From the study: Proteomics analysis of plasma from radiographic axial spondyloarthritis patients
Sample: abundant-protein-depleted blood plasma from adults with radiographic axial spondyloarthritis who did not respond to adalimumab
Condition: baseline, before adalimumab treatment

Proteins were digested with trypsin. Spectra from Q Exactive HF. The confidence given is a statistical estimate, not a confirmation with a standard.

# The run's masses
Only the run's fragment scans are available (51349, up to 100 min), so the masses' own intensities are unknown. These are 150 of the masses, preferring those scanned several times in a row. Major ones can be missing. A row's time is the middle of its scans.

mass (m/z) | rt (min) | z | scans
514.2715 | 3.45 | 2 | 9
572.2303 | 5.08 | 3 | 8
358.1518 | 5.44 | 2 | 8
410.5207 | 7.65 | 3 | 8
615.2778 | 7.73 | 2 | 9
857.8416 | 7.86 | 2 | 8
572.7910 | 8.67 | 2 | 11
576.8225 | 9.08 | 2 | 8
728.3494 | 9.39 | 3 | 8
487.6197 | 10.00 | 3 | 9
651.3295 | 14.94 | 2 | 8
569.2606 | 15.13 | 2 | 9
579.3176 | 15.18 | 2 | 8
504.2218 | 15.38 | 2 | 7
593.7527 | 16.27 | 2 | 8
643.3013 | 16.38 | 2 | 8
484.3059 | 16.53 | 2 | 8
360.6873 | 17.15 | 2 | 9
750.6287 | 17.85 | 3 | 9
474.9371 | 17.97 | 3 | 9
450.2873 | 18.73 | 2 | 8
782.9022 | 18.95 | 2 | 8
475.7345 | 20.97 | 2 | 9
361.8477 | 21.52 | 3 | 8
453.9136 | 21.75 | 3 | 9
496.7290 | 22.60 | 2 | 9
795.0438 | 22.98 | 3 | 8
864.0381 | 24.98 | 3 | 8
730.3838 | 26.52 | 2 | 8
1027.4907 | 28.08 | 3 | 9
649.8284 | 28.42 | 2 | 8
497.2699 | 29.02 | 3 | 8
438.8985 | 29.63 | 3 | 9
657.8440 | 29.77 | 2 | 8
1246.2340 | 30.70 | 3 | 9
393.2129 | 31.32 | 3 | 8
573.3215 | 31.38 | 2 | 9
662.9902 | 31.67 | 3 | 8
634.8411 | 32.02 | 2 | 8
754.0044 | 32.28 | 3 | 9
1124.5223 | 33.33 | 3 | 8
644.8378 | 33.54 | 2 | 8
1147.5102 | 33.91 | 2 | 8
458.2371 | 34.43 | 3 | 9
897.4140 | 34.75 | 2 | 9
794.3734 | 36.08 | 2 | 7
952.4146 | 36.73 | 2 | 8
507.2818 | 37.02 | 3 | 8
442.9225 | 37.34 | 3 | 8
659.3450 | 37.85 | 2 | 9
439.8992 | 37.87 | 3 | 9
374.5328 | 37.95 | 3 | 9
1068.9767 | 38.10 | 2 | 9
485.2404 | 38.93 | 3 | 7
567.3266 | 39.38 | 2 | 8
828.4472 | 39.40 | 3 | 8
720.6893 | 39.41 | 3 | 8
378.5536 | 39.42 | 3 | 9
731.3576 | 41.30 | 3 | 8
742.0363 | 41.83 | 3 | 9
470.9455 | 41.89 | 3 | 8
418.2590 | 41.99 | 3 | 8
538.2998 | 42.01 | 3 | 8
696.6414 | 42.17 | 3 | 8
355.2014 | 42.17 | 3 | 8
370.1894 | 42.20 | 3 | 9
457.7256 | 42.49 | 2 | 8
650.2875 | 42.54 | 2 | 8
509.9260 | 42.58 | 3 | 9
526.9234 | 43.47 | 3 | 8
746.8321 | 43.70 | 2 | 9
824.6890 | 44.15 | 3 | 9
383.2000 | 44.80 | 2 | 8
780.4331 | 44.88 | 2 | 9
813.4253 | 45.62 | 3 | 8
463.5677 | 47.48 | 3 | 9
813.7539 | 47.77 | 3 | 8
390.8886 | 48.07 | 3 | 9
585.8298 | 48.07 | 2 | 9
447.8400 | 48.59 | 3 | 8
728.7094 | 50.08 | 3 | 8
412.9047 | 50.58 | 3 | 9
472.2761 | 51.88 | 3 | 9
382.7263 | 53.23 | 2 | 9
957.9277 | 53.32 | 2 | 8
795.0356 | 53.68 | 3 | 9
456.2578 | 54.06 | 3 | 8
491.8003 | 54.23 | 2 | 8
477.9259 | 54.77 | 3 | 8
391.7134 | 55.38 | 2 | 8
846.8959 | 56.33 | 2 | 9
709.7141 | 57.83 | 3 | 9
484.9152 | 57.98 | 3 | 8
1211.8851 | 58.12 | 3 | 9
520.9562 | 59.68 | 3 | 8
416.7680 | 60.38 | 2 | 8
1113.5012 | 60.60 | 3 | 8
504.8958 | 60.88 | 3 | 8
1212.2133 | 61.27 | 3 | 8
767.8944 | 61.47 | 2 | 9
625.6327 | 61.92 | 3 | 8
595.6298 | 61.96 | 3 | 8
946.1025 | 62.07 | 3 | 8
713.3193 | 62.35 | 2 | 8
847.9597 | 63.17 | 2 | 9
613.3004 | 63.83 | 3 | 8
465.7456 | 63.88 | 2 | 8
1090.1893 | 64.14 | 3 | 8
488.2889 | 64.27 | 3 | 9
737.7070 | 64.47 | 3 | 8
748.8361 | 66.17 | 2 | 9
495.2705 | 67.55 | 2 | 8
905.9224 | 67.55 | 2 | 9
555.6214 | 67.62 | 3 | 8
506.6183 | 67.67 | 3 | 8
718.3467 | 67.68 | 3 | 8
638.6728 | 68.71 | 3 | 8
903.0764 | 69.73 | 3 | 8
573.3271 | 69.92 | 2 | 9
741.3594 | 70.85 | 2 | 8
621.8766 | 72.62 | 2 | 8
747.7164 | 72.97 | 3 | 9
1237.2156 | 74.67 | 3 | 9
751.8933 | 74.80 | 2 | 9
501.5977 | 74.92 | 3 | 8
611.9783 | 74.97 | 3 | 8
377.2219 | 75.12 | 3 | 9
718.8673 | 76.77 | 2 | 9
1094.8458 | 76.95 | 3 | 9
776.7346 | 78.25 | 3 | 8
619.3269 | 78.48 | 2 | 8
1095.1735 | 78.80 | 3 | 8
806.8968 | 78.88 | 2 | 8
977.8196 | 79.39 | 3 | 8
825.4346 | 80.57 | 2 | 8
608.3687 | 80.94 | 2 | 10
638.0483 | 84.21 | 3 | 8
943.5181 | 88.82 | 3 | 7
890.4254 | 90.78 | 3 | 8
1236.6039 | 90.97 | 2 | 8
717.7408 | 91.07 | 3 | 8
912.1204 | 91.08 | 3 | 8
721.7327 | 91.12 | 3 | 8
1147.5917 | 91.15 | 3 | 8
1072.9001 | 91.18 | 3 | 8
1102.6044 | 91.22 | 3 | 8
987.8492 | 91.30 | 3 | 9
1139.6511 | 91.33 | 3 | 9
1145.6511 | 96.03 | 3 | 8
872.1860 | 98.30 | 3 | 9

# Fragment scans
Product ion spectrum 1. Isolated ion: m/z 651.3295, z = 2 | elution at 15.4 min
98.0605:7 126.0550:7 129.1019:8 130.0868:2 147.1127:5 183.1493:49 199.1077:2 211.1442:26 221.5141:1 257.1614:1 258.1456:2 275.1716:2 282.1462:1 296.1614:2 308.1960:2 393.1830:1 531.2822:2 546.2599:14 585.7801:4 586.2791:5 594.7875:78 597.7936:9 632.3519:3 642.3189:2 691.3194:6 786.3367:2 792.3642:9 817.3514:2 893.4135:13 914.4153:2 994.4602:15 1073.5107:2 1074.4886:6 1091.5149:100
Candidate peptides: {"LPPTTTC(+57.02)QQQK": 0.99}
Assigned peaks: {"y1-H2O": 129.1019, "y1-NH3": 130.0868, "y1": 147.1127, "a2": 183.1493, "internal PT": 199.1077, "b2": 211.1442, "y2-H2O": 257.1614, "y2-NH3": 258.1456, "y2": 275.1716, "internal PPT": 296.1614, "b3": 308.1960, "y9++": 546.2599, "y10-H2O++": 585.7801, "y10-NH3++": 586.2791, "y10++": 594.7875, "p-H2O++": 642.3189, "y5": 691.3194, "y6": 792.3642, "y7": 893.4135, "y8": 994.4602, "y9-H2O": 1073.5107, "y9-NH3": 1074.4886, "y9": 1091.5149}

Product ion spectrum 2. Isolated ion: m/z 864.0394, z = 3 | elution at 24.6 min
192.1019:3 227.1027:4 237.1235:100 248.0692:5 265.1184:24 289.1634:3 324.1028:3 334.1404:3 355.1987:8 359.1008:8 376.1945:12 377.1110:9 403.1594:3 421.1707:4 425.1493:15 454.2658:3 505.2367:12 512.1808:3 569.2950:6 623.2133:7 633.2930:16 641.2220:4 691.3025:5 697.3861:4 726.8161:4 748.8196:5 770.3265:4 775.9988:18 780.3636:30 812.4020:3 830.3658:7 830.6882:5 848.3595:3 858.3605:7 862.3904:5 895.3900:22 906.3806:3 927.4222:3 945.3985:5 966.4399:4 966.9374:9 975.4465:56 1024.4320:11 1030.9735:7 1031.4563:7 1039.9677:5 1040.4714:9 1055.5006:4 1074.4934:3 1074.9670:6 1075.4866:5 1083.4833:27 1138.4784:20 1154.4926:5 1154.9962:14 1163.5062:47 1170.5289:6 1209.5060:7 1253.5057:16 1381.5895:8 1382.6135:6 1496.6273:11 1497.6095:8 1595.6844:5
Candidate peptides: {"TYC(+57.02)SEPEKVDKDNEDFQESNR": 0.99}
Assigned peaks: {"internal EP": 227.1027, "a2": 237.1235, "internal C(+57.02)S": 248.0692, "b2": 265.1184, "y2": 289.1634, "internal YC(+57.02)": 324.1028, "internal PEK": 355.1987, "internal C(+57.02)SE-H2O": 359.1008, "y3": 376.1945, "internal C(+57.02)SE": 377.1110, "b3": 425.1493, "internal PEKV": 454.2658, "y4": 505.2367, "b4": 512.1808, "internal PEKVD": 569.2950, "b5-H2O": 623.2133, "y5": 633.2930, "b5": 641.2220, "y11++": 691.3025, "internal PEKVDK": 697.3861, "b12++": 726.8161, "y12++": 748.8196, "y19+++": 775.9988, "y6": 780.3636, "b14++": 848.3595, "p-NH3+++": 858.3605, "y14++": 862.3904, "y7": 895.3900, "y16-H2O++": 966.4399, "y16-NH3++": 966.9374, "y16++": 975.4465, "y8": 1024.4320, "y17-NH3++": 1031.4563, "y17++": 1039.9677, "y17++ iso1": 1040.4714, "y18-NH3++": 1074.9670, "y18++": 1083.4833, "y9": 1138.4784, "y19-H2O++": 1154.4926, "y19-NH3++": 1154.9962, "y19++": 1163.5062, "b10": 1209.5060, "y10": 1253.5057, "y11": 1381.5895, "y12": 1496.6273, "y13": 1595.6844}

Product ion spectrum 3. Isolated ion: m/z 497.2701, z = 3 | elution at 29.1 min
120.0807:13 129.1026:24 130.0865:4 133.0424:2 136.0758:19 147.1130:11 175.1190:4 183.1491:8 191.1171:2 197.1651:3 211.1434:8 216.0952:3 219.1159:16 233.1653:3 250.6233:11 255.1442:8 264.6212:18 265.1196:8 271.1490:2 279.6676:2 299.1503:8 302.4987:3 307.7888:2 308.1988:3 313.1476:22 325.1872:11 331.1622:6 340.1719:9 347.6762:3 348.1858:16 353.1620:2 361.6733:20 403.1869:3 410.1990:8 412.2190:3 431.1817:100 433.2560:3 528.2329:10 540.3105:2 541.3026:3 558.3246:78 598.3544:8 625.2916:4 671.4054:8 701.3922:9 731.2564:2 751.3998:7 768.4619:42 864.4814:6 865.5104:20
Candidate peptides: {"NRC(+57.02)PPPPLPINSK": 0.99}
Assigned peaks: {"y1-H2O": 129.1026, "y1-NH3": 130.0865, "immonium C(cam)": 133.0424, "y1": 147.1130, "internal PL-CO": 183.1491, "internal PL": 211.1434, "b3++": 216.0952, "b4++": 264.6212, "b2": 271.1490, "y5++": 279.6676, "internal PPL": 308.1988, "b5++": 313.1476, "internal PIN": 325.1872, "y3-NH3": 331.1622, "y3": 348.1858, "b6-NH3++": 353.1620, "b6++": 361.6733, "a3": 403.1869, "b7++": 410.1990, "internal PINS": 412.2190, "b3": 431.1817, "y8++": 433.2560, "b4": 528.2329, "y5-H2O": 540.3105, "y5-NH3": 541.3026, "y5": 558.3246, "b5": 625.2916, "y6": 671.4054, "y7": 768.4619, "y8": 865.5104}

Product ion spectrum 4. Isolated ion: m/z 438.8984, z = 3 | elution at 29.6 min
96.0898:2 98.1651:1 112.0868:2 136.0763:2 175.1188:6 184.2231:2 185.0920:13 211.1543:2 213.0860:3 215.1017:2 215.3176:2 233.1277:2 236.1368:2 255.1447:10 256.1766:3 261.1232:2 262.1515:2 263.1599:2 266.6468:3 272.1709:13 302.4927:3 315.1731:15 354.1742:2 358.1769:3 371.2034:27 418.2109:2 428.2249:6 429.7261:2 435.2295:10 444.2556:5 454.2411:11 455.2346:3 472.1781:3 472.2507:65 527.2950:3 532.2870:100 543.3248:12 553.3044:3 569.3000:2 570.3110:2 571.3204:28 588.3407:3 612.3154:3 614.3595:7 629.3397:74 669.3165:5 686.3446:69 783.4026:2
Candidate peptides: {"RVDTVDPPYPR": 0.99}
Assigned peaks: {"immonium R-NH3": 112.0868, "immonium Y": 136.0763, "y1": 175.1188, "internal DP-CO": 185.0920, "internal DP": 213.0860, "internal VD": 215.1017, "internal PY-CO": 233.1277, "y2-NH3": 255.1447, "b2": 256.1766, "internal PY": 261.1232, "y4++": 266.6468, "y2": 272.1709, "y5++": 315.1731, "b3-NH3": 354.1742, "internal PPY": 358.1769, "b3": 371.2034, "y3-NH3": 418.2109, "y3": 435.2295, "a4": 444.2556, "b4-H2O": 454.2411, "b4": 472.2507, "y4": 532.2870, "a5": 543.3248, "b5-H2O": 553.3044, "b5": 571.3204, "y5-NH3": 612.3154, "y5": 629.3397, "b6-NH3": 669.3165, "b6": 686.3446, "b7": 783.4026}

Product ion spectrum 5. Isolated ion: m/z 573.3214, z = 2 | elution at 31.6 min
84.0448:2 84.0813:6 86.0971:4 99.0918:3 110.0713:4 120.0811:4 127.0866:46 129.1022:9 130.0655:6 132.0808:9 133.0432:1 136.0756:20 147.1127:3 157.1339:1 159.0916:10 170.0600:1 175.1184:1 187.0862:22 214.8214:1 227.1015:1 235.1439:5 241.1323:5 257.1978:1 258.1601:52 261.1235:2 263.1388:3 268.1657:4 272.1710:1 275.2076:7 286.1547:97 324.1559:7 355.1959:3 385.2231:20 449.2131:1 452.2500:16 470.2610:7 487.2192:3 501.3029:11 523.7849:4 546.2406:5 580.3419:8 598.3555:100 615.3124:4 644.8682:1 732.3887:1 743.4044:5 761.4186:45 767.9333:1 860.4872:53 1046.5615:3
Candidate peptides: {"VWVYPPEKK": 0.99}
Assigned peaks: {"immonium E-H2O": 84.0448, "immonium K-NH3": 84.0813, "y1-H2O": 129.1022, "immonium Y": 136.0756, "y1": 147.1127, "immonium W": 159.0916, "internal PE": 227.1015, "internal VY-CO": 235.1439, "y2-H2O": 257.1978, "a2": 258.1601, "internal YP": 261.1235, "internal VY": 263.1388, "y2": 275.2076, "b2": 286.1547, "internal PPE": 324.1559, "internal PEK": 355.1959, "b3": 385.2231, "internal PPEK": 452.2500, "internal YPPE": 487.2192, "y4": 501.3029, "y8++": 523.7849, "y5-H2O": 580.3419, "y5": 598.3555, "y6-H2O": 743.4044, "y6": 761.4186, "y7": 860.4872, "y8": 1046.5615}

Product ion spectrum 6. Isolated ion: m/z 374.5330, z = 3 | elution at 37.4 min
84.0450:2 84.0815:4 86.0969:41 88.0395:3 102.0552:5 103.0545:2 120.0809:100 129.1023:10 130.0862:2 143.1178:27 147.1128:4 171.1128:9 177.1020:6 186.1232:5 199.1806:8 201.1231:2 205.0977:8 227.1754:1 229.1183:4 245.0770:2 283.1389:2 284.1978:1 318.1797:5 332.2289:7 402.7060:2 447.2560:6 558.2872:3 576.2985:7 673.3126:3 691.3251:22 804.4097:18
Candidate peptides: {"FGLLDEDGKK": 0.99}
Assigned peaks: {"immonium E-H2O": 84.0450, "immonium K-NH3": 84.0815, "immonium L/I": 86.0969, "immonium D": 88.0395, "immonium E": 102.0552, "immonium F": 120.0809, "y1-H2O": 129.1023, "y1-NH3": 130.0862, "internal GL-CO": 143.1178, "y1": 147.1128, "internal GL": 171.1128, "a2": 177.1020, "internal GK": 186.1232, "internal LL-CO": 199.1806, "internal LD-CO": 201.1231, "b2": 205.0977, "internal LL": 227.1754, "internal LD": 229.1183, "internal DE": 245.0770, "internal GLL": 284.1978, "b3": 318.1797, "y3": 332.2289, "y7++": 402.7060, "y4": 447.2560, "y5-H2O": 558.2872, "y5": 576.2985, "y6-H2O": 673.3126, "y6": 691.3251, "y7": 804.4097}

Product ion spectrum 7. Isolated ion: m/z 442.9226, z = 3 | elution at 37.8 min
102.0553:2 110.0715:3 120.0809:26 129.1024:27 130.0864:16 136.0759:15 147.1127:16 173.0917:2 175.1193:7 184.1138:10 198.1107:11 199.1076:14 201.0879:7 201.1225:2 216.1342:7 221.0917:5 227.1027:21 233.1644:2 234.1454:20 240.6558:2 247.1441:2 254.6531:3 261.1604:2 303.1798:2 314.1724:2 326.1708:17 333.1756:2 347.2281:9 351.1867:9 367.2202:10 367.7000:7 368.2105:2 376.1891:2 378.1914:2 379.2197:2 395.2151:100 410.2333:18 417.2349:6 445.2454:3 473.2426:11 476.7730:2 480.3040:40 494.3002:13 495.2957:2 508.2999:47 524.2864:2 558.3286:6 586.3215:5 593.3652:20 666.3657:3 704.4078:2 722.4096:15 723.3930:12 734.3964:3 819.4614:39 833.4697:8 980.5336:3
Candidate peptides: {"RTHLPEVFLSK": 0.99}
Assigned peaks: {"immonium E": 102.0553, "immonium H": 110.0715, "immonium F": 120.0809, "y1-H2O": 129.1024, "y1-NH3": 130.0864, "y1": 147.1127, "b3++": 198.1107, "internal PE-CO": 199.1076, "internal LS": 201.1225, "y2-H2O": 216.1342, "internal PE": 227.1027, "internal FL-CO": 233.1644, "y2": 234.1454, "internal VF": 247.1441, "b4++": 254.6531, "internal FL": 261.1604, "b5++": 303.1798, "internal PEV": 326.1708, "y3": 347.2281, "a3": 367.2202, "b6++": 367.7000, "internal EVF": 376.1891, "b3-NH3": 378.1914, "b3": 395.2151, "y7++": 410.2333, "b7++": 417.2349, "internal PEVF": 473.2426, "a4": 480.3040, "y4": 494.3002, "b4": 508.2999, "internal PEVFL": 586.3215, "y5": 593.3652, "y6": 722.4096, "b6": 734.3964, "y7": 819.4614, "b7": 833.4697, "b8": 980.5336}

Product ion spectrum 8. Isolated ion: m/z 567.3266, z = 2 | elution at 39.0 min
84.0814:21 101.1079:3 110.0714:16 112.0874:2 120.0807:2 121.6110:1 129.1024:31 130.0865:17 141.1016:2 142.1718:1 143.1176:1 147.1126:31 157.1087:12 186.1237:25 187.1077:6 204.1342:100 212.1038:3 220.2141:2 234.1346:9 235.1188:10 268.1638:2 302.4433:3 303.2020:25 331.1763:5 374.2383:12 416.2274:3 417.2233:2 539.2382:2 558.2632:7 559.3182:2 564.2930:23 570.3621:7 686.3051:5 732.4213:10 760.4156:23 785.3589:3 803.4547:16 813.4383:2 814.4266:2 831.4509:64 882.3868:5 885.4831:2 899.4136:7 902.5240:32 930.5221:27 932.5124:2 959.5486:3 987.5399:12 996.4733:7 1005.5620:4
Candidate peptides: {"RPYFPVAVGK": 0.99}
Assigned peaks: {"immonium K-NH3": 84.0814, "immonium K": 101.1079, "immonium R-NH3": 112.0874, "immonium F": 120.0807, "y1-H2O": 129.1024, "y1-NH3": 130.0865, "y1": 147.1126, "y2-H2O": 186.1237, "y2-NH3": 187.1077, "y2": 204.1342, "internal PVA": 268.1638, "y3": 303.2020, "b5++": 331.1763, "y4": 374.2383, "b7++": 416.2274, "b3": 417.2233, "b4": 564.2930, "y6": 570.3621, "a6": 732.4213, "b6": 760.4156, "a7": 803.4547, "b7-H2O": 813.4383, "b7-NH3": 814.4266, "b7": 831.4509, "a8": 902.5240, "b8": 930.5221, "a9": 959.5486, "b9": 987.5399}
Likely co-fragmented peptide: HPNVFGFC(+57.02)R, 2+, precursor 567.27. Ions: b2 235.1188, y4 539.2382, y5 686.3051, y7 899.4136, y8 996.4733

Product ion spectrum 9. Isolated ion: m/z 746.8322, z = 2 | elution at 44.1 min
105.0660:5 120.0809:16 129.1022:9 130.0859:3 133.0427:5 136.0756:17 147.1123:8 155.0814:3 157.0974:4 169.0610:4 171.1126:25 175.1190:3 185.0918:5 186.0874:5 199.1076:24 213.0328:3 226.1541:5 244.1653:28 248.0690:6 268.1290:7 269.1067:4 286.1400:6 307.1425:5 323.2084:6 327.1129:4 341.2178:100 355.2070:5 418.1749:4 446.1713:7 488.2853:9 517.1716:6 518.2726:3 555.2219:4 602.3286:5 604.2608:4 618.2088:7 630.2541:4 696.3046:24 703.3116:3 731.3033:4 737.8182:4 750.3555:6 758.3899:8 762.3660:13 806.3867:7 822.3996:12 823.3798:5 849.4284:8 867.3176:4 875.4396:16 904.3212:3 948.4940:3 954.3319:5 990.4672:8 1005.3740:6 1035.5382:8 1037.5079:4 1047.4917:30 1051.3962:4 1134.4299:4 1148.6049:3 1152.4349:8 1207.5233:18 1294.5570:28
Candidate peptides: {"TPSC(+57.02)GDIC(+57.02)NFPPK": 0.99}
Assigned peaks: {"immonium F": 120.0809, "y1-H2O": 129.1022, "y1-NH3": 130.0859, "immonium C(cam)": 133.0427, "y1": 147.1123, "internal PS-CO": 157.0974, "a2": 171.1126, "internal PS": 185.0918, "b2": 199.1076, "y2-H2O": 226.1541, "y2": 244.1653, "internal SC(+57.02)": 248.0690, "b3-H2O": 268.1290, "b3": 286.1400, "y3-H2O": 323.2084, "y3": 341.2178, "a4": 418.1749, "b4": 446.1713, "y4": 488.2853, "internal PSC(+57.02)GD": 517.1716, "y5": 602.3286, "y10++": 604.2608, "b6": 618.2088, "internal PSC(+57.02)GDI": 630.2541, "y12++": 696.3046, "a7": 703.3116, "b7": 731.3033, "p-H2O++": 737.8182, "y6": 762.3660, "y7": 875.4396, "y8": 990.4672, "b9": 1005.3740, "y9": 1047.4917, "b10-H2O": 1134.4299, "b10": 1152.4349, "y10": 1207.5233, "y11": 1294.5570}

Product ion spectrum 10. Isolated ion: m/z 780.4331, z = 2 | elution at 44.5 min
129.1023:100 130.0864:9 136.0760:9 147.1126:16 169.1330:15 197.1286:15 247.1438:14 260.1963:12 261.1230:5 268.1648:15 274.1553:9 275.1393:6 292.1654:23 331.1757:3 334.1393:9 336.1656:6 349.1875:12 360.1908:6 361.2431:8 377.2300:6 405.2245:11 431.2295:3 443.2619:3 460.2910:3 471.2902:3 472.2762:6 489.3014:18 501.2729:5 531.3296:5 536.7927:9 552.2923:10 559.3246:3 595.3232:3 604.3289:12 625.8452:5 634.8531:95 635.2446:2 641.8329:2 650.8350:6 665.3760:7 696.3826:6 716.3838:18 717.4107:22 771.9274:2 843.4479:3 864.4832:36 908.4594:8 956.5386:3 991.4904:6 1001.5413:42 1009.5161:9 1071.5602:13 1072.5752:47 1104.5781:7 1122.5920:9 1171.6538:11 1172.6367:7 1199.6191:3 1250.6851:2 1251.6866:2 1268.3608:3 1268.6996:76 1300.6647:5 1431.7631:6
Candidate peptides: {"KYPVAHFIDQTLK": 0.99}
Assigned peaks: {"y1-H2O": 129.1023, "y1-NH3": 130.0864, "immonium Y": 136.0760, "y1": 147.1126, "internal PV-CO": 169.1330, "internal PV": 197.1286, "y2": 260.1963, "internal YP": 261.1230, "internal PVA": 268.1648, "b2-H2O": 274.1553, "b2-NH3": 275.1393, "b2": 292.1654, "internal YPV": 360.1908, "y3": 361.2431, "internal PVAH": 405.2245, "internal YPVA": 431.2295, "y4-H2O": 471.2902, "y4-NH3": 472.2762, "y4": 489.3014, "y8++": 501.2729, "a5": 531.3296, "y9++": 536.7927, "internal PVAHF": 552.2923, "b5": 559.3246, "y5": 604.3289, "y11-H2O++": 625.8452, "y11++": 634.8531, "b11-H2O++": 641.8329, "b11++": 650.8350, "internal PVAHFI": 665.3760, "b6": 696.3826, "y12++": 716.3838, "y6": 717.4107, "b7": 843.4479, "y7": 864.4832, "b8": 956.5386, "y8": 1001.5413, "b9": 1071.5602, "y9": 1072.5752, "y10": 1171.6538, "b10": 1199.6191, "y11-H2O": 1250.6851, "y11-H2O iso1": 1251.6866, "y11": 1268.6996, "b11": 1300.6647, "y12": 1431.7631}

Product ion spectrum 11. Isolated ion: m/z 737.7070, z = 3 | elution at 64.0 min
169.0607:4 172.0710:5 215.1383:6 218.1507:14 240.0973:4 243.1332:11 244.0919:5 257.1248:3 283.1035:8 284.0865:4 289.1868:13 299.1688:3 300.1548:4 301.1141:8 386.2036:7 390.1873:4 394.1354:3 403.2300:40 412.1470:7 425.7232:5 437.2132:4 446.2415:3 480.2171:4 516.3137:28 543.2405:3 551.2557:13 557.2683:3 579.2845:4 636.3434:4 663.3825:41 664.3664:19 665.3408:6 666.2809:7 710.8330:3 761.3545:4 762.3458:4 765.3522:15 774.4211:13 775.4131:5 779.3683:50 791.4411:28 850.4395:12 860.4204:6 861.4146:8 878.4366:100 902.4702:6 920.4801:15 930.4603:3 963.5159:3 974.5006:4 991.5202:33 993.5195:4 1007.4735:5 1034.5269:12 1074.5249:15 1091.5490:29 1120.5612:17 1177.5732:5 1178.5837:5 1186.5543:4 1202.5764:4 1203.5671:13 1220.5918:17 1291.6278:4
Candidate peptides: {"LGEHNIDVLEGNEQFINAAK": 0.99}
Assigned peaks: {"internal GN": 172.0710, "internal LE-CO": 215.1383, "y2": 218.1507, "internal LE": 243.1332, "internal NE": 244.0919, "internal NAA": 257.1248, "internal EGN-H2O": 283.1035, "y3": 289.1868, "internal INA": 299.1688, "b3": 300.1548, "internal EGN": 301.1141, "y4-NH3": 386.2036, "b7++": 390.1873, "y4": 403.2300, "b4": 437.2132, "internal FINA": 446.2415, "internal HNID": 480.2171, "y5": 516.3137, "b5": 551.2557, "y6": 663.3825, "b13++": 710.8330, "b7-H2O": 761.3545, "b7-NH3": 762.3458, "y7-NH3": 774.4211, "b7": 779.3683, "y7": 791.4411, "a8": 850.4395, "b8-H2O": 860.4204, "b8-NH3": 861.4146, "b8": 878.4366, "y8-H2O": 902.4702, "y8": 920.4801, "b9-NH3": 974.5006, "b9": 991.5202, "y9": 1034.5269, "y10-NH3": 1074.5249, "y10": 1091.5490, "b10": 1120.5612, "b11": 1177.5732, "b11 iso1": 1178.5837, "y11-H2O": 1202.5764, "y11-NH3": 1203.5671, "y11": 1220.5918, "b12": 1291.6278}

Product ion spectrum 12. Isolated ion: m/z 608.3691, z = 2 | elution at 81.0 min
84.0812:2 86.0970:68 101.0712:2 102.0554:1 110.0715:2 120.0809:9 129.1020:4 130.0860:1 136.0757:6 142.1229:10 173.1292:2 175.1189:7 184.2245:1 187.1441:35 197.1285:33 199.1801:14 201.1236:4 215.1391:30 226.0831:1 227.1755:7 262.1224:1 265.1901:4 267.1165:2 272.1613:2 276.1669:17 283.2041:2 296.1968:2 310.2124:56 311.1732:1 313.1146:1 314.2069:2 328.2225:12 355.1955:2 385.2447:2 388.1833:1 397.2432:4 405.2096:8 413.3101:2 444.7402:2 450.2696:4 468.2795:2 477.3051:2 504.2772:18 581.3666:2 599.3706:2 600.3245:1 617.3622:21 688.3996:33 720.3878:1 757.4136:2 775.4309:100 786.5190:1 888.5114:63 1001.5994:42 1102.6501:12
Candidate peptides: {"ITLLSALVETR": 0.99}
Assigned peaks: {"immonium L/I": 86.0970, "immonium E": 102.0554, "internal LS-CO": 173.1292, "y1": 175.1189, "a2": 187.1441, "b2-H2O": 197.1285, "internal LL-CO": 199.1801, "internal LS": 201.1236, "b2": 215.1391, "internal LL": 227.1755, "internal LSA": 272.1613, "y2": 276.1669, "internal LLS-H2O": 296.1968, "b3-H2O": 310.2124, "internal LLS": 314.2069, "b3": 328.2225, "internal LLSA": 385.2447, "y3-NH3": 388.1833, "y3": 405.2096, "y4": 504.2772, "b6-H2O": 581.3666, "b6": 599.3706, "y5": 617.3622, "y6": 688.3996, "y7-H2O": 757.4136, "y7": 775.4309, "y8": 888.5114, "y9": 1001.5994, "y10": 1102.6501}

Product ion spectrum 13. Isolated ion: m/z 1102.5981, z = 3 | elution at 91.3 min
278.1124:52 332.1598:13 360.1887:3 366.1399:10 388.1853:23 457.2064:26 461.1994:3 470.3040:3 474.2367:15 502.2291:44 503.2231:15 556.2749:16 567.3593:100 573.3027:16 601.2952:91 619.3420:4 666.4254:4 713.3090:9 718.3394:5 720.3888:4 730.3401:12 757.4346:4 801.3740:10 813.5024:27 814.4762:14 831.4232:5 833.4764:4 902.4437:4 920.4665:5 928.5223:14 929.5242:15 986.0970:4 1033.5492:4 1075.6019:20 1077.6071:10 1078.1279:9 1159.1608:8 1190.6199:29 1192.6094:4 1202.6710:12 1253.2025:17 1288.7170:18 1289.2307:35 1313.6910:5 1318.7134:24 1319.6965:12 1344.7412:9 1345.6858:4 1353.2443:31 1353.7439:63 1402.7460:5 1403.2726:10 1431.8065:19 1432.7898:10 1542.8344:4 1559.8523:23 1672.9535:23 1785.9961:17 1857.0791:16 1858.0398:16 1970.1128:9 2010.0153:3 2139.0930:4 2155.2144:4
Candidate peptides: {"(-17.03)-QLYNVEATSYALLALLQLKDFDFVPPVVR": 0.99}
Assigned peaks: {"internal YN": 278.1124, "a3": 360.1887, "b3": 388.1853, "y4": 470.3040, "a4": 474.2367, "b4": 502.2291, "y5": 567.3593, "a5": 573.3027, "b5": 601.2952, "y6": 666.4254, "b6-NH3": 713.3090, "b6": 730.3401, "b7": 801.3740, "y7": 813.5024, "y8": 928.5223, "y8 iso1": 929.5242, "y9": 1075.6019, "y20++": 1159.1608, "y10": 1190.6199, "y21++": 1202.6710, "y22++": 1253.2025, "y23++": 1288.7170, "y11": 1318.7134, "y24-NH3++": 1344.7412, "y24++": 1353.2443, "y24++ iso1": 1353.7439, "y12": 1431.8065, "y13-NH3": 1542.8344, "y13": 1559.8523, "y14": 1672.9535, "y15": 1785.9961, "y16": 1857.0791, "y17": 1970.1128}

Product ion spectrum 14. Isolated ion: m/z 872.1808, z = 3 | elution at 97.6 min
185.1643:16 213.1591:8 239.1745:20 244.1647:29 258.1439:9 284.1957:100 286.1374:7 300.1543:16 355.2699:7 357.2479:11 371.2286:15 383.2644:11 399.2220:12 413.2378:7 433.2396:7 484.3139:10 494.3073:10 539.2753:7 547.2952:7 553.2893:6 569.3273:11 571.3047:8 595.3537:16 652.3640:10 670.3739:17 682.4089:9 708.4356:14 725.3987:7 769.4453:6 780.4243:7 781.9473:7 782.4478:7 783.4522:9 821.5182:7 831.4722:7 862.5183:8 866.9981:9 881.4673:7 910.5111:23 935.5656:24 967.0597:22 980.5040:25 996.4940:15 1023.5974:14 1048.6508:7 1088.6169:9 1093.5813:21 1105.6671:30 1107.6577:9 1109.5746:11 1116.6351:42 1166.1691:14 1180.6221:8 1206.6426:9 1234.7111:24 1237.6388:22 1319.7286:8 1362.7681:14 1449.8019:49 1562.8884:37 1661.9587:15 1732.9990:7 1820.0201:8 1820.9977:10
Candidate peptides: {"GLLVGEILSAVLSQEGINILTHLPK": 0.99}
Assigned peaks: {"internal LV-CO": 185.1643, "internal LV": 213.1591, "y2": 244.1647, "internal SAV": 258.1439, "b3": 284.1957, "internal VGE": 286.1374, "internal GEI": 300.1543, "a4": 355.2699, "y3": 357.2479, "internal LSAV": 371.2286, "b4": 383.2644, "internal LVGE": 399.2220, "internal GEIL": 413.2378, "y4": 494.3073, "b6": 569.3273, "y5": 595.3537, "b7": 682.4089, "y6": 708.4356, "y13++": 725.3987, "y14++": 781.9473, "y14++ iso1": 782.4478, "y7": 821.5182, "y15++": 831.4722, "y16++": 866.9981, "y17++": 910.5111, "y8": 935.5656, "y18++": 967.0597, "y19++": 1023.5974, "y9": 1048.6508, "y10": 1105.6671, "y21++": 1116.6351, "y22++": 1166.1691, "y11": 1234.7111, "y12": 1362.7681, "y13": 1449.8019, "y14": 1562.8884, "y15": 1661.9587, "y16": 1732.9990, "y17": 1820.0201}
Likely co-fragmented peptide: LHLETDSLALVALGALDTALYAAGSK, 3+, precursor 871.81. Ions: y5 433.2396, y8 780.4243, y9 881.4673, b9 980.5040, y10 996.4940, b10 1093.5813, y11 1109.5746, y12 1180.6221, y13 1237.6388

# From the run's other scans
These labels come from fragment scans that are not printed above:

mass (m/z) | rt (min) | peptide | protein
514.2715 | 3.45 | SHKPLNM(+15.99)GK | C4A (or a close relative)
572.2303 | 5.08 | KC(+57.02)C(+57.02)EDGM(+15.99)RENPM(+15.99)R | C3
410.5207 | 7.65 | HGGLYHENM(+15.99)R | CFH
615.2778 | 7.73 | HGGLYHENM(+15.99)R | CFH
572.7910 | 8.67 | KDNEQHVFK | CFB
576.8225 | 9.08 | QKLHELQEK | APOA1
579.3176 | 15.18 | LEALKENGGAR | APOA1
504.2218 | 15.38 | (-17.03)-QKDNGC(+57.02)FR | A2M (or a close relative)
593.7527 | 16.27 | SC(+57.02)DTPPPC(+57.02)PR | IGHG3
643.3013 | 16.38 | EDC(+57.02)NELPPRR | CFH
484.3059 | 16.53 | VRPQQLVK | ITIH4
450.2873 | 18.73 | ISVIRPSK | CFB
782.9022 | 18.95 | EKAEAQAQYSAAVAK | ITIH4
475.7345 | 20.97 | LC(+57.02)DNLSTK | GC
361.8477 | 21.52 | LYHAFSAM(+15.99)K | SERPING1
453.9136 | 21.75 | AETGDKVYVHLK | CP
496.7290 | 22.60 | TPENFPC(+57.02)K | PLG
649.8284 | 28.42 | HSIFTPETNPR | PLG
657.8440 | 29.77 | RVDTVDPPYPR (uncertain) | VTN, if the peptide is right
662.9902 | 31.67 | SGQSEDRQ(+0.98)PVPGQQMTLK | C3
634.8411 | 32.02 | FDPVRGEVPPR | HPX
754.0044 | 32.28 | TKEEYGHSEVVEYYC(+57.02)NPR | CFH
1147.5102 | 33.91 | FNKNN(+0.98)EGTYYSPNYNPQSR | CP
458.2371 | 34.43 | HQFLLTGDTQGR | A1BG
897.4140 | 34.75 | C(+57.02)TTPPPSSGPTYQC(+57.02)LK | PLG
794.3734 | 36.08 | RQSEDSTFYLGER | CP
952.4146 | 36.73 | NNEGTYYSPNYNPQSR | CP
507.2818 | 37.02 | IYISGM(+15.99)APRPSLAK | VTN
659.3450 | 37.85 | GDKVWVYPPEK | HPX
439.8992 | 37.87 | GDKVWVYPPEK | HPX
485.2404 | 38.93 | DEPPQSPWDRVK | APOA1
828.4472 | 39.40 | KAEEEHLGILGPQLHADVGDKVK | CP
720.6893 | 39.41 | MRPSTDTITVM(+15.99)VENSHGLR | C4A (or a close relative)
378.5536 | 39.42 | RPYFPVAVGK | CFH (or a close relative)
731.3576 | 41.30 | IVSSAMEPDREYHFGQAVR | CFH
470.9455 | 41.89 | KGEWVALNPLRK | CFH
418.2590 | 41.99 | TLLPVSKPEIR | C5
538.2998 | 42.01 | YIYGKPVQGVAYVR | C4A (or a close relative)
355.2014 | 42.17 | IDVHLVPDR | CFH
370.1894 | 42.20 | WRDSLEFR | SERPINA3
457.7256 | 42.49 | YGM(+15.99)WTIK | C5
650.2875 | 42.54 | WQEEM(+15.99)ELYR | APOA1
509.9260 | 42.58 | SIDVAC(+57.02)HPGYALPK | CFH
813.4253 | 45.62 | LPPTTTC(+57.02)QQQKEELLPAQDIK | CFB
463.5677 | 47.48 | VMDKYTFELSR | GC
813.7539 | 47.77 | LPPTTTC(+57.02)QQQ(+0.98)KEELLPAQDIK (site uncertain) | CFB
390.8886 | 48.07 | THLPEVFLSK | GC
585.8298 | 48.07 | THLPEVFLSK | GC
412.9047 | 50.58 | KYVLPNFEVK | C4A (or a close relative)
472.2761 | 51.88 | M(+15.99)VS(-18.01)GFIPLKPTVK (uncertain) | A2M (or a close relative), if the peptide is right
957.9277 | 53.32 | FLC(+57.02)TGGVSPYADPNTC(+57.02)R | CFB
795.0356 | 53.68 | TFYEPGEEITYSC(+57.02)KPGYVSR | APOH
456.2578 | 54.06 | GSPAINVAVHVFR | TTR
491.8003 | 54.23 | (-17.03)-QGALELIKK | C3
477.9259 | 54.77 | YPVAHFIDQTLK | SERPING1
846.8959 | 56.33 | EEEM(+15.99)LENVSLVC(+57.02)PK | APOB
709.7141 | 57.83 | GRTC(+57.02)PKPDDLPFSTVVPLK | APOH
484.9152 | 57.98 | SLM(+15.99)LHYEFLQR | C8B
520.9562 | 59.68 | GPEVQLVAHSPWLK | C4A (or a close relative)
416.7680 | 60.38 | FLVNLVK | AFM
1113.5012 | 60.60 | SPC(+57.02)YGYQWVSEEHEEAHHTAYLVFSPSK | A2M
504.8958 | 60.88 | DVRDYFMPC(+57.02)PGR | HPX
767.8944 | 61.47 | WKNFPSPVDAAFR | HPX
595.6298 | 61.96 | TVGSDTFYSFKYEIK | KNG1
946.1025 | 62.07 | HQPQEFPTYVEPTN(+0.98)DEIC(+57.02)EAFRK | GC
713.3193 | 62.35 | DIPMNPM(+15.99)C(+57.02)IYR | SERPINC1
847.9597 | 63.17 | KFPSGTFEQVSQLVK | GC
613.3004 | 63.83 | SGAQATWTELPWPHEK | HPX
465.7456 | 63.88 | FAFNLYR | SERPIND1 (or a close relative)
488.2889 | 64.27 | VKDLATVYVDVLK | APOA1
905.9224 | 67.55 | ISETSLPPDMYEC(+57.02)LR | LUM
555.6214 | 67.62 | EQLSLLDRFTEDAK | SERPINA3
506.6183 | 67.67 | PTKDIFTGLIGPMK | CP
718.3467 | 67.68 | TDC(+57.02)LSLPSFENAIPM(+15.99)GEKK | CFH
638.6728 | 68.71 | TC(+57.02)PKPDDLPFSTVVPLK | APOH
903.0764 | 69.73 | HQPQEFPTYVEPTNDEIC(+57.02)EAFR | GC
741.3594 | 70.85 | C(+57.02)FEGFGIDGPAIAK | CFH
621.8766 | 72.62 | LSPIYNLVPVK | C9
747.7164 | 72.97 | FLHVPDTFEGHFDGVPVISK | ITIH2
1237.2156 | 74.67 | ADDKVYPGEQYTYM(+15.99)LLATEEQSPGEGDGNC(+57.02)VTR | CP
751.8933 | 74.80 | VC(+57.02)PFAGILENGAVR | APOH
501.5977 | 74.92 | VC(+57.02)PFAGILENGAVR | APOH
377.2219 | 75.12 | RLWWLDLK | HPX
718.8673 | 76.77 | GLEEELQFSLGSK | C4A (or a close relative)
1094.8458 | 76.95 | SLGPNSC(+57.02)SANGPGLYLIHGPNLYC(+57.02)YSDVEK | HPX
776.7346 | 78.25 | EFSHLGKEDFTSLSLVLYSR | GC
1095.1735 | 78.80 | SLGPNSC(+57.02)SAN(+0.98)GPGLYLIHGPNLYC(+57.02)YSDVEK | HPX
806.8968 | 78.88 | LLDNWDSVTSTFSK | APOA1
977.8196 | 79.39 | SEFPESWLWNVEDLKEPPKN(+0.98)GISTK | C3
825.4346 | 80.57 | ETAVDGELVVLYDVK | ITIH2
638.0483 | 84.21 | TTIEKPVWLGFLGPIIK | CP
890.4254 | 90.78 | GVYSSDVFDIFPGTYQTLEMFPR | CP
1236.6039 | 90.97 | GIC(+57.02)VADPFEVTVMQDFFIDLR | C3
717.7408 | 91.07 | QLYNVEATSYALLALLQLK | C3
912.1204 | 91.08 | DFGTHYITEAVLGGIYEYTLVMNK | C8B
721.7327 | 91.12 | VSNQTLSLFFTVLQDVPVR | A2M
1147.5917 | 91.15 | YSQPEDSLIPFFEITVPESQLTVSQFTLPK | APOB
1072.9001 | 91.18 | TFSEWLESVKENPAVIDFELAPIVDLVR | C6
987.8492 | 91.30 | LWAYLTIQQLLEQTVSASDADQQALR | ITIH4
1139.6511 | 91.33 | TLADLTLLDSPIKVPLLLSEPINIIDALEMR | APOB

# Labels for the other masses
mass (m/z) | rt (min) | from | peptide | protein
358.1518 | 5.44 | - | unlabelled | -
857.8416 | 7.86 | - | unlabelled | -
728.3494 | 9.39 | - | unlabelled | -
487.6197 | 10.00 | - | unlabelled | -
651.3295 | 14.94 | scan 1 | LPPTTTC(+57.02)QQQK | CFB
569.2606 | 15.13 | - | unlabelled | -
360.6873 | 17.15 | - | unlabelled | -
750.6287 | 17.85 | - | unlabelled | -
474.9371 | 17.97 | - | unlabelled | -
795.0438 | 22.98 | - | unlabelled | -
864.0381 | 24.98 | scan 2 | TYC(+57.02)SEPEKVDKDNEDFQESNR | CP
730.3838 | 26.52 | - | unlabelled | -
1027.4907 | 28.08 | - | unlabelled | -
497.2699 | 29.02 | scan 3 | NRC(+57.02)PPPPLPINSK | F13B
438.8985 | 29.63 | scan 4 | RVDTVDPPYPR | VTN
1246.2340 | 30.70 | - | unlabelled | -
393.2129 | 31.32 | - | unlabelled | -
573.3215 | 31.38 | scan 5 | VWVYPPEKK | HPX
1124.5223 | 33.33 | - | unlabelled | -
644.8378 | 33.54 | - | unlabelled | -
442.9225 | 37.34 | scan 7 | RTHLPEVFLSK | GC
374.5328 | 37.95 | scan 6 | FGLLDEDGKK | C4A (or a close relative)
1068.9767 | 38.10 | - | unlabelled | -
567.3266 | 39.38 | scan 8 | RPYFPVAVGK | CFH (or a close relative)
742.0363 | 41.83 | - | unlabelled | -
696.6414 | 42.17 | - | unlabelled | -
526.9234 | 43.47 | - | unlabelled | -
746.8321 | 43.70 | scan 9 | TPSC(+57.02)GDIC(+57.02)NFPPK | C4BPA
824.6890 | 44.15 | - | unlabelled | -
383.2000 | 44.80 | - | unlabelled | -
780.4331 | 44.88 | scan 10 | KYPVAHFIDQTLK | SERPING1
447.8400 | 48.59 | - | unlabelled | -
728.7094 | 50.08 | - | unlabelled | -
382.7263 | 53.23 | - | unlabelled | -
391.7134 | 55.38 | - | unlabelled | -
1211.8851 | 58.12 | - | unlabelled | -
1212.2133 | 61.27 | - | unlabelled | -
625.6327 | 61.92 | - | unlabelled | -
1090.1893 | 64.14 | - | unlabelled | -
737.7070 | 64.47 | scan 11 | LGEHNIDVLEGNEQFINAAK | Trypsin (P00761) of Sus scrofa, a contaminant
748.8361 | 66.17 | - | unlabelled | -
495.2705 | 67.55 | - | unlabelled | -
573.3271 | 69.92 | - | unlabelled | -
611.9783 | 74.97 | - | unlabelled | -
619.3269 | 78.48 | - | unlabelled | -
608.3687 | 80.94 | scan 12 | ITLLSALVETR | SERPINA3
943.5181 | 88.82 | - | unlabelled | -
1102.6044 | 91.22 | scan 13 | (-17.03)-QLYNVEATSYALLALLQLKDFDFVPPVVR | C3
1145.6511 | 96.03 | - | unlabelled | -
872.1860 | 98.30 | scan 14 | GLLVGEILSAVLSQEGINILTHLPK | C5

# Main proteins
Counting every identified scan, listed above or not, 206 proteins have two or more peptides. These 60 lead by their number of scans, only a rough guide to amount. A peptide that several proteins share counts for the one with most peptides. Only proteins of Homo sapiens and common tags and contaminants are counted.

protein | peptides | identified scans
Complement C3 (C3, P01024) | 286 | 1513
Complement factor H (CFH, P08603) | 127 | 1253
Alpha-2-macroglobulin (A2M, P01023) | 236 | 1136
Hemopexin (HPX, P02790) | 72 | 986
Ceruloplasmin (CP, P00450) | 125 | 847
Complement C4-A (C4A, P0C0L4) | 122 | 762
Apolipoprotein B-100 (APOB, P04114) | 262 | 734
Vitamin D-binding protein (GC, P02774) | 71 | 650
Complement factor B (CFB, P00751) | 83 | 504
Inter-alpha-trypsin inhibitor heavy chain H4 (ITIH4, Q14624) | 66 | 450
Plasminogen (PLG, P00747) | 83 | 449
Alpha-1-antichymotrypsin (SERPINA3, P01011) | 37 | 367
Apolipoprotein A-I (APOA1, P02647) | 47 | 344
Plasma protease C1 inhibitor (SERPING1, P05155) | 36 | 338
Inter-alpha-trypsin inhibitor heavy chain H2 (ITIH2, P19823) | 51 | 331
Complement C5 (C5, P01031) | 80 | 299
Inter-alpha-trypsin inhibitor heavy chain H1 (ITIH1, P19827) | 47 | 268
Beta-2-glycoprotein 1 (APOH, P02749) | 33 | 238
Antithrombin-III (SERPINC1, P01008) | 38 | 225
Fibronectin (FN1, P02751) | 85 | 201
Prothrombin (F2, P00734) | 39 | 184
Vitronectin (VTN, P04004) | 27 | 178
Complement component C9 (C9, P02748) | 44 | 177
Kininogen-1 (KNG1, P01042) | 40 | 169
Alpha-1B-glycoprotein (A1BG, P04217) | 32 | 166
Complement component C6 (C6, P13671) | 50 | 165
Afamin (AFM, P43652) | 52 | 162
Gelsolin (GSN, P06396) | 43 | 159
Complement C1r subcomponent (C1R, P00736) | 45 | 158
Complement C1s subcomponent (C1S, P09871) | 42 | 146
Histidine-rich glycoprotein (HRG, P04196) | 33 | 142
Haptoglobin (HP, P00738) | 25 | 137
C4b-binding protein alpha chain (C4BPA, P04003) | 31 | 131
Plasma kallikrein (KLKB1, P03952) | 42 | 127
Complement component C8 beta chain (C8B, P07358) | 35 | 125
Inter-alpha-trypsin inhibitor heavy chain H3 (ITIH3, Q06033) | 34 | 123
Complement factor I (CFI, P05156) | 35 | 117
Heparin cofactor 2 (SERPIND1, P05546) | 29 | 111
Serotransferrin (TF, P02787) | 50 | 109
Complement component C8 alpha chain (C8A, P07357) | 34 | 105
Complement C2 (C2, P06681) | 35 | 100
Keratin, type II cytoskeletal 1 (KRT1, P04264), a common contaminant | 33 | 95
Zinc-alpha-2-glycoprotein (AZGP1, P25311) | 25 | 93
Clusterin (CLU, P10909) | 24 | 87
Complement component C7 (C7, P10643) | 39 | 86
Thrombospondin-1 (THBS1, P07996) | 40 | 85
Protein AMBP (AMBP, P02760) | 21 | 83
Coagulation factor XIII B chain (F13B, P05160) | 27 | 82
Apolipoprotein A-IV (APOA4, P06727) | 35 | 81
Apolipoprotein E (APOE, P02649) | 24 | 80
Alpha-2-antiplasmin (SERPINF2, P08697) | 19 | 71
Alpha-1-acid glycoprotein 1 (ORM1, P02763) | 15 | 64
Immunoglobulin heavy constant mu (IGHM, P01871) | 19 | 63
Transthyretin (TTR, P02766) | 14 | 63
Keratin, type I cytoskeletal 10 (KRT10, P13645), a common contaminant | 23 | 58
Coagulation factor XII (F12, P00748) | 18 | 58
Leucine-rich alpha-2-glycoprotein (LRG1, P02750) | 17 | 56
N-acetylmuramoyl-L-alanine amidase (PGLYRP2, Q96PD5) | 18 | 55
Serum paraoxonase/arylesterase 1 (PON1, P27169) | 16 | 55
Retinol-binding protein 4 (RBP4, P02753) | 15 | 55

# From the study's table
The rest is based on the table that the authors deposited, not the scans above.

Title: Proteins in abundant-protein-depleted blood plasma from people with radiographic axial spondyloarthritis, before adalimumab, in later non-responders

These plasma samples come from adults with radiographic axial spondyloarthritis at the start of adalimumab therapy. Adalimumab is a human monoclonal antibody against TNF. By week 14 these patients had not reached the response criterion used in the study. Six highly abundant proteins were removed by immunoaffinity depletion before digestion and mass spectrometry.

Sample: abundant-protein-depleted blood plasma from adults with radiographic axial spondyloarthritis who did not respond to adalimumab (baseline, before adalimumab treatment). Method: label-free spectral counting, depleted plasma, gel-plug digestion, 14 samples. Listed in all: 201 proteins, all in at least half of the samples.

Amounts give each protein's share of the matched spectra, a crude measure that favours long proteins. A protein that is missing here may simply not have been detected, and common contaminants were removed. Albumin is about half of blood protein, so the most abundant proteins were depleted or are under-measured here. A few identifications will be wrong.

rank,symbol,description,abundance (%),detected_in
1,C3,Complement C3,6.6,14/14
2,C4A,Complement C4-A,6.1,14/14
3,CFH,Complement factor H,6,14/14
4,APOB,Apolipoprotein B-100,5.3,14/14
5,HPX,Hemopexin,5,14/14
6,A2M,Alpha-2-macroglobulin,4.6,14/14
7,CP,Ceruloplasmin,4.5,14/14
8,GC,Vitamin D-binding protein,3.9,14/14
9,ITIH2,Inter-alpha-trypsin inhibitor heavy chain H2,2.9,14/14
10,PLG,Plasminogen,2.6,14/14
11,ITIH4,Inter-alpha-trypsin inhibitor heavy chain H4,2.6,14/14
12,CFB,Complement factor B,2.4,14/14
13,ITIH1,Inter-alpha-trypsin inhibitor heavy chain H1,2.1,14/14
14,SERPING1,Plasma protease C1 inhibitor,2.1,14/14
15,C5,Complement C5,2,14/14
16,FN1,Fibronectin,1.8,14/14
17,SERPINA3,Alpha-1-antichymotrypsin,1.6,14/14
18,APOA1,Apolipoprotein A-I,1.5,14/14
19,SERPINC1,Antithrombin-III,1.4,14/14
20,AFM,Afamin,1.3,14/14
21,APOH,Beta-2-glycoprotein 1,1.3,14/14
22,KNG1,Kininogen-1,1.2,14/14
23,GSN,Gelsolin,1,14/14
24,HRG,Histidine-rich glycoprotein,1,14/14
25,F2,Prothrombin,0.98,14/14
26,VTN,Vitronectin,0.93,14/14
27,SERPIND1,Heparin cofactor 2,0.9,14/14
28,C9,Complement component C9,0.88,14/14
29,C1R,Complement C1r subcomponent,0.86,14/14
30,A1BG,Alpha-1B-glycoprotein,0.85,14/14
31,C6,Complement component C6,0.79,14/14
32,C7,Complement component C7,0.77,14/14
33,C1S,Complement C1s subcomponent,0.76,14/14
34,C8B,Complement component C8 beta chain,0.75,14/14
35,ITIH3,Inter-alpha-trypsin inhibitor heavy chain H3,0.72,14/14
36,KLKB1,Plasma kallikrein,0.7,14/14
37,CFI,Complement factor I,0.61,14/14
38,C8A,Complement component C8 alpha chain,0.61,14/14
39,TF,Serotransferrin,0.57,14/14
40,C4BPA,C4b-binding protein alpha chain,0.56,14/14
41,AMBP,Protein AMBP,0.54,14/14
42,APOA4,Apolipoprotein A-IV,0.54,14/14
43,F13B,Coagulation factor XIII B chain,0.53,14/14
44,THBS1,Thrombospondin-1,0.53,14/14
45,CLU,Clusterin,0.5,14/14
46,SERPINF2,Alpha-2-antiplasmin,0.5,14/14
47,C2,Complement C2,0.43,14/14
48,APOE,Apolipoprotein E,0.41,14/14
49,F12,Coagulation factor XII,0.4,14/14
50,AZGP1,Zinc-alpha-2-glycoprotein,0.39,14/14
51,TTR,Transthyretin,0.38,14/14
52,RBP4,Retinol-binding protein 4,0.37,14/14
53,LUM,Lumican,0.35,14/14
54,PZP,Pregnancy zone protein,0.33,14/14
55,AHSG,Alpha-2-HS-glycoprotein,0.32,14/14
56,IGHM,Immunoglobulin heavy constant mu,0.31,14/14
57,SERPINF1,Pigment epithelium-derived factor,0.3,14/14
58,IGFALS,Insulin-like growth factor-binding protein complex acid labile subunit,0.3,14/14
59,AGT,Angiotensinogen,0.29,14/14
60,SERPINA4,Kallistatin,0.28,14/14
61,PGLYRP2,N-acetylmuramoyl-L-alanine amidase,0.28,14/14
62,ORM1,Alpha-1-acid glycoprotein 1,0.26,14/14
63,PROS1,Vitamin K-dependent protein S,0.25,14/14
64,LRG1,Leucine-rich alpha-2-glycoprotein,0.25,14/14
65,ORM2,Alpha-1-acid glycoprotein 2,0.24,14/14
66,C1QB,Complement C1q subcomponent subunit B,0.24,14/14
67,SERPINA7,Thyroxine-binding globulin,0.23,14/14
68,APCS,Serum amyloid P-component,0.22,14/14
69,APOA2,Apolipoprotein A-II,0.21,14/14
70,PON1,Serum paraoxonase/arylesterase 1,0.21,14/14
71,GPLD1,Phosphatidylinositol-glycan-specific phospholipase D,0.2,14/14
72,HABP2,Factor VII-activating protease,0.18,14/14
73,APOD,Apolipoprotein D,0.18,14/14
74,ATRN,Attractin,0.17,14/14
75,C1QC,Complement C1q subcomponent subunit C,0.17,14/14
76,VWF,von Willebrand factor,0.15,14/14
77,HP,Haptoglobin,0.15,13/14
78,F5,Coagulation factor V,0.14,14/14
79,CPB2,Carboxypeptidase B2,0.14,14/14
80,IGHG3,Immunoglobulin heavy constant gamma 3,0.14,13/14
81,FBLN1,Fibulin-1,0.14,14/14
82,LPA,Apolipoprotein(a),0.14,14/14
83,CFHR1,Complement factor H-related protein 1,0.13,14/14
84,F9,Coagulation factor IX,0.12,14/14
85,ECM1,Extracellular matrix protein 1,0.11,14/14
86,C4B,Complement C4-B,0.11,14/14
87,LGALS3BP,Galectin-3-binding protein,0.11,13/14
88,CPN1,Carboxypeptidase N catalytic chain,0.11,14/14
89,FCN3,Ficolin-3,0.1,14/14
90,APOM,Apolipoprotein M,0.1,14/14
91,HGFAC,Hepatocyte growth factor activator serine protease,0.098,14/14
92,CPN2,Carboxypeptidase N subunit 2,0.095,14/14
93,MASP1,Mannan-binding lectin serine protease 1,0.092,13/14
94,C8G,Complement component C8 gamma chain,0.092,14/14
95,SAA4,Serum amyloid A-4 protein,0.091,14/14
96,GP1BA,Platelet glycoprotein Ib alpha chain,0.09,14/14
97,ALB,Albumin,0.088,14/14
98,F11,Coagulation factor XI,0.084,13/14
99,CFP,Properdin,0.081,13/14
100,F10,Coagulation factor X,0.079,14/14
101,GPX3,Glutathione peroxidase 3,0.079,14/14
102,MST1,Hepatocyte growth factor-like protein,0.079,12/14
103,FETUB,Fetuin-B,0.076,14/14
104,PRG4,Proteoglycan 4,0.075,14/14
105,SERPINA5,Plasma serine protease inhibitor,0.074,13/14
106,SERPINA10,Protein Z-dependent protease inhibitor,0.074,14/14
107,QSOX1,Sulfhydryl oxidase 1,0.071,13/14
108,C1QA,Complement C1q subcomponent subunit A,0.069,13/14
109,TGFBI,Transforming growth factor-beta-induced protein ig-h3,0.067,14/14
110,CLEC3B,Tetranectin,0.065,13/14
111,CNDP1,Beta-Ala-His dipeptidase,0.064,13/14
112,CRTAC1,Cartilage acidic protein 1,0.063,13/14
113,BTD,Biotinidase,0.062,14/14
114,CD5L,CD5 antigen-like,0.06,12/14
115,SERPINA6,Corticosteroid-binding globulin,0.06,14/14
116,PF4,Platelet factor 4,0.06,13/14
117,CFHR5,Complement factor H-related protein 5,0.059,13/14
118,FGA,Fibrinogen alpha chain,0.057,13/14
119,CRP,C-reactive protein,0.054,13/14
120,SELENOP,Selenoprotein P,0.052,14/14
121,COMP,Cartilage oligomeric matrix protein,0.05,13/14
122,APOC3,Apolipoprotein C-III,0.049,14/14
123,APOL1,Apolipoprotein L1,0.049,13/14
124,C1RL,Complement C1r subcomponent-like protein,0.047,13/14
125,SHBG,Sex hormone-binding globulin,0.045,14/14
126,FCGBP,IgGFc-binding protein,0.042,13/14
127,PON3,Serum paraoxonase/lactonase 3,0.042,14/14
128,BCHE,Cholinesterase,0.04,13/14
129,PPBP,Platelet basic protein,0.037,14/14
130,LBP,Lipopolysaccharide-binding protein,0.037,14/14
131,CD14,Monocyte differentiation antigen CD14,0.037,13/14
132,SPARC,SPARC,0.036,13/14
133,CA1,Carbonic anhydrase 1,0.036,12/14
134,DBH,Dopamine beta-hydroxylase,0.033,11/14
135,PI16,Peptidase inhibitor 16,0.032,13/14
136,ADIPOQ,Adiponectin,0.032,13/14
137,IGLC2,Immunoglobulin lambda constant 2,0.03,12/14
138,LCAT,Phosphatidylcholine-sterol acyltransferase,0.029,12/14
139,PEPD,Xaa-Pro dipeptidase,0.027,13/14
140,LTF,Lactotransferrin,0.027,11/14
141,MAN1A1,"Mannosyl-oligosaccharide 1,2-alpha-mannosidase IA",0.025,12/14
142,LYVE1,Lymphatic vessel endothelial hyaluronic acid receptor 1,0.024,13/14
143,TNXB,Tenascin-X,0.023,11/14
144,VASN,Vasorin,0.023,13/14
145,EFEMP1,EGF-containing fibulin-like extracellular matrix protein 1,0.023,13/14
146,MASP2,Mannan-binding lectin serine protease 2,0.022,12/14
147,PROC,Vitamin K-dependent protein C,0.022,13/14
148,PCYOX1,Prenylcysteine oxidase 1,0.021,12/14
149,GP5,Platelet glycoprotein V,0.018,11/14
150,CFHR2,Complement factor H-related protein 2,0.018,12/14
151,DSP,Desmoplakin,0.017,9/14
152,HSPG2,Basement membrane-specific heparan sulfate proteoglycan core protein,0.016,12/14
153,IGFBP3,Insulin-like growth factor-binding protein 3,0.016,12/14
154,CRISP3,Cysteine-rich secretory protein 3,0.016,11/14
155,APOC2,Apolipoprotein C-II,0.016,11/14
156,IGHA1,Immunoglobulin heavy constant alpha 1,0.015,9/14
157,CFD,Complement factor D,0.014,11/14
158,CAT,Catalase,0.014,12/14
159,PLTP,Phospholipid transfer protein,0.014,11/14
160,LCP1,Plastin-2,0.014,11/14
161,APMAP,Adipocyte plasma membrane-associated protein,0.013,9/14
162,HSPA5,Endoplasmic reticulum chaperone BiP,0.011,12/14
163,AHCTF1,Protein ELYS,0.011,12/14
164,CDH5,Cadherin-5,0.011,10/14
165,SPARCL1,SPARC-like protein 1,0.01,11/14
166,HBB,Hemoglobin subunit beta,0.0098,13/14
167,CD163,Scavenger receptor cysteine-rich type 1 protein M130,0.0093,9/14
168,SAA1,Serum amyloid A-1 protein,0.0092,10/14
169,LYZ,Lysozyme C,0.0091,10/14
170,JUP,Junction plakoglobin,0.0088,7/14
171,CD44,CD44 antigen,0.0083,11/14
172,PCOLCE,Procollagen C-endopeptidase enhancer 1,0.0083,13/14
173,EZR,Ezrin,0.0082,11/14
174,PROZ,Vitamin K-dependent protein Z,0.0073,10/14
175,MINPP1,Multiple inositol polyphosphate phosphatase 1,0.0071,11/14
176,MBL2,Mannose-binding protein C,0.0069,10/14
177,APOC1,Apolipoprotein C-I,0.0067,8/14
178,CHL1,Neural cell adhesion molecule L1-like protein,0.0067,8/14
179,IL1RAP,Interleukin-1 receptor accessory protein,0.0067,10/14
180,IGHV3-15,Immunoglobulin heavy variable 3-15,0.0066,10/14
181,DPP4,Dipeptidyl peptidase 4,0.0064,9/14
182,GGH,Gamma-glutamyl hydrolase,0.0062,8/14
183,RARRES2,Retinoic acid receptor responder protein 2,0.0058,9/14
184,CETP,Cholesteryl ester transfer protein,0.0058,9/14
185,ADAMTS13,A disintegrin and metalloproteinase with thrombospondin motifs 13,0.0056,9/14
186,COL6A3,Collagen alpha-3(VI) chain,0.0055,8/14
187,TTN,Titin,0.0048,8/14
188,HPR,Haptoglobin-related protein,0.0046,7/14
189,ALDOA,Fructose-bisphosphate aldolase A,0.0045,8/14
190,ANG,Angiogenin,0.0045,8/14
191,NID1,Nidogen-1,0.0045,8/14
192,HBA1,Hemoglobin subunit alpha,0.0044,7/14
193,BST1,ADP-ribosyl cyclase/cyclic ADP-ribose hydrolase 2,0.0044,8/14
194,MMP2,72 kDa type IV collagenase,0.0043,8/14
195,H2AC4,Histone H2A type 1-B/E,0.0037,7/14
196,MMP9,Matrix metalloproteinase-9,0.0037,7/14
197,PTPRG,Receptor-type tyrosine-protein phosphatase gamma,0.0037,7/14
198,COLEC11,Collectin-11,0.0036,7/14
199,S100A8,Protein S100-A8,0.0036,7/14
200,HSP90B1,Endoplasmin,0.0036,7/14
201,NRP1,Neuropilin-1,0.0035,7/14

The list is dominated by complement C3, C4A and factor H, together with apolipoprotein B-100, hemopexin, alpha-2-macroglobulin and ceruloplasmin, typical of plasma once the dominant proteins are removed. Values are each protein's share of all spectra counted in the sample, not absolute amounts. Haptoglobin and serotransferrin appear low because the depletion cartridge removes them, not because they are scarce in blood.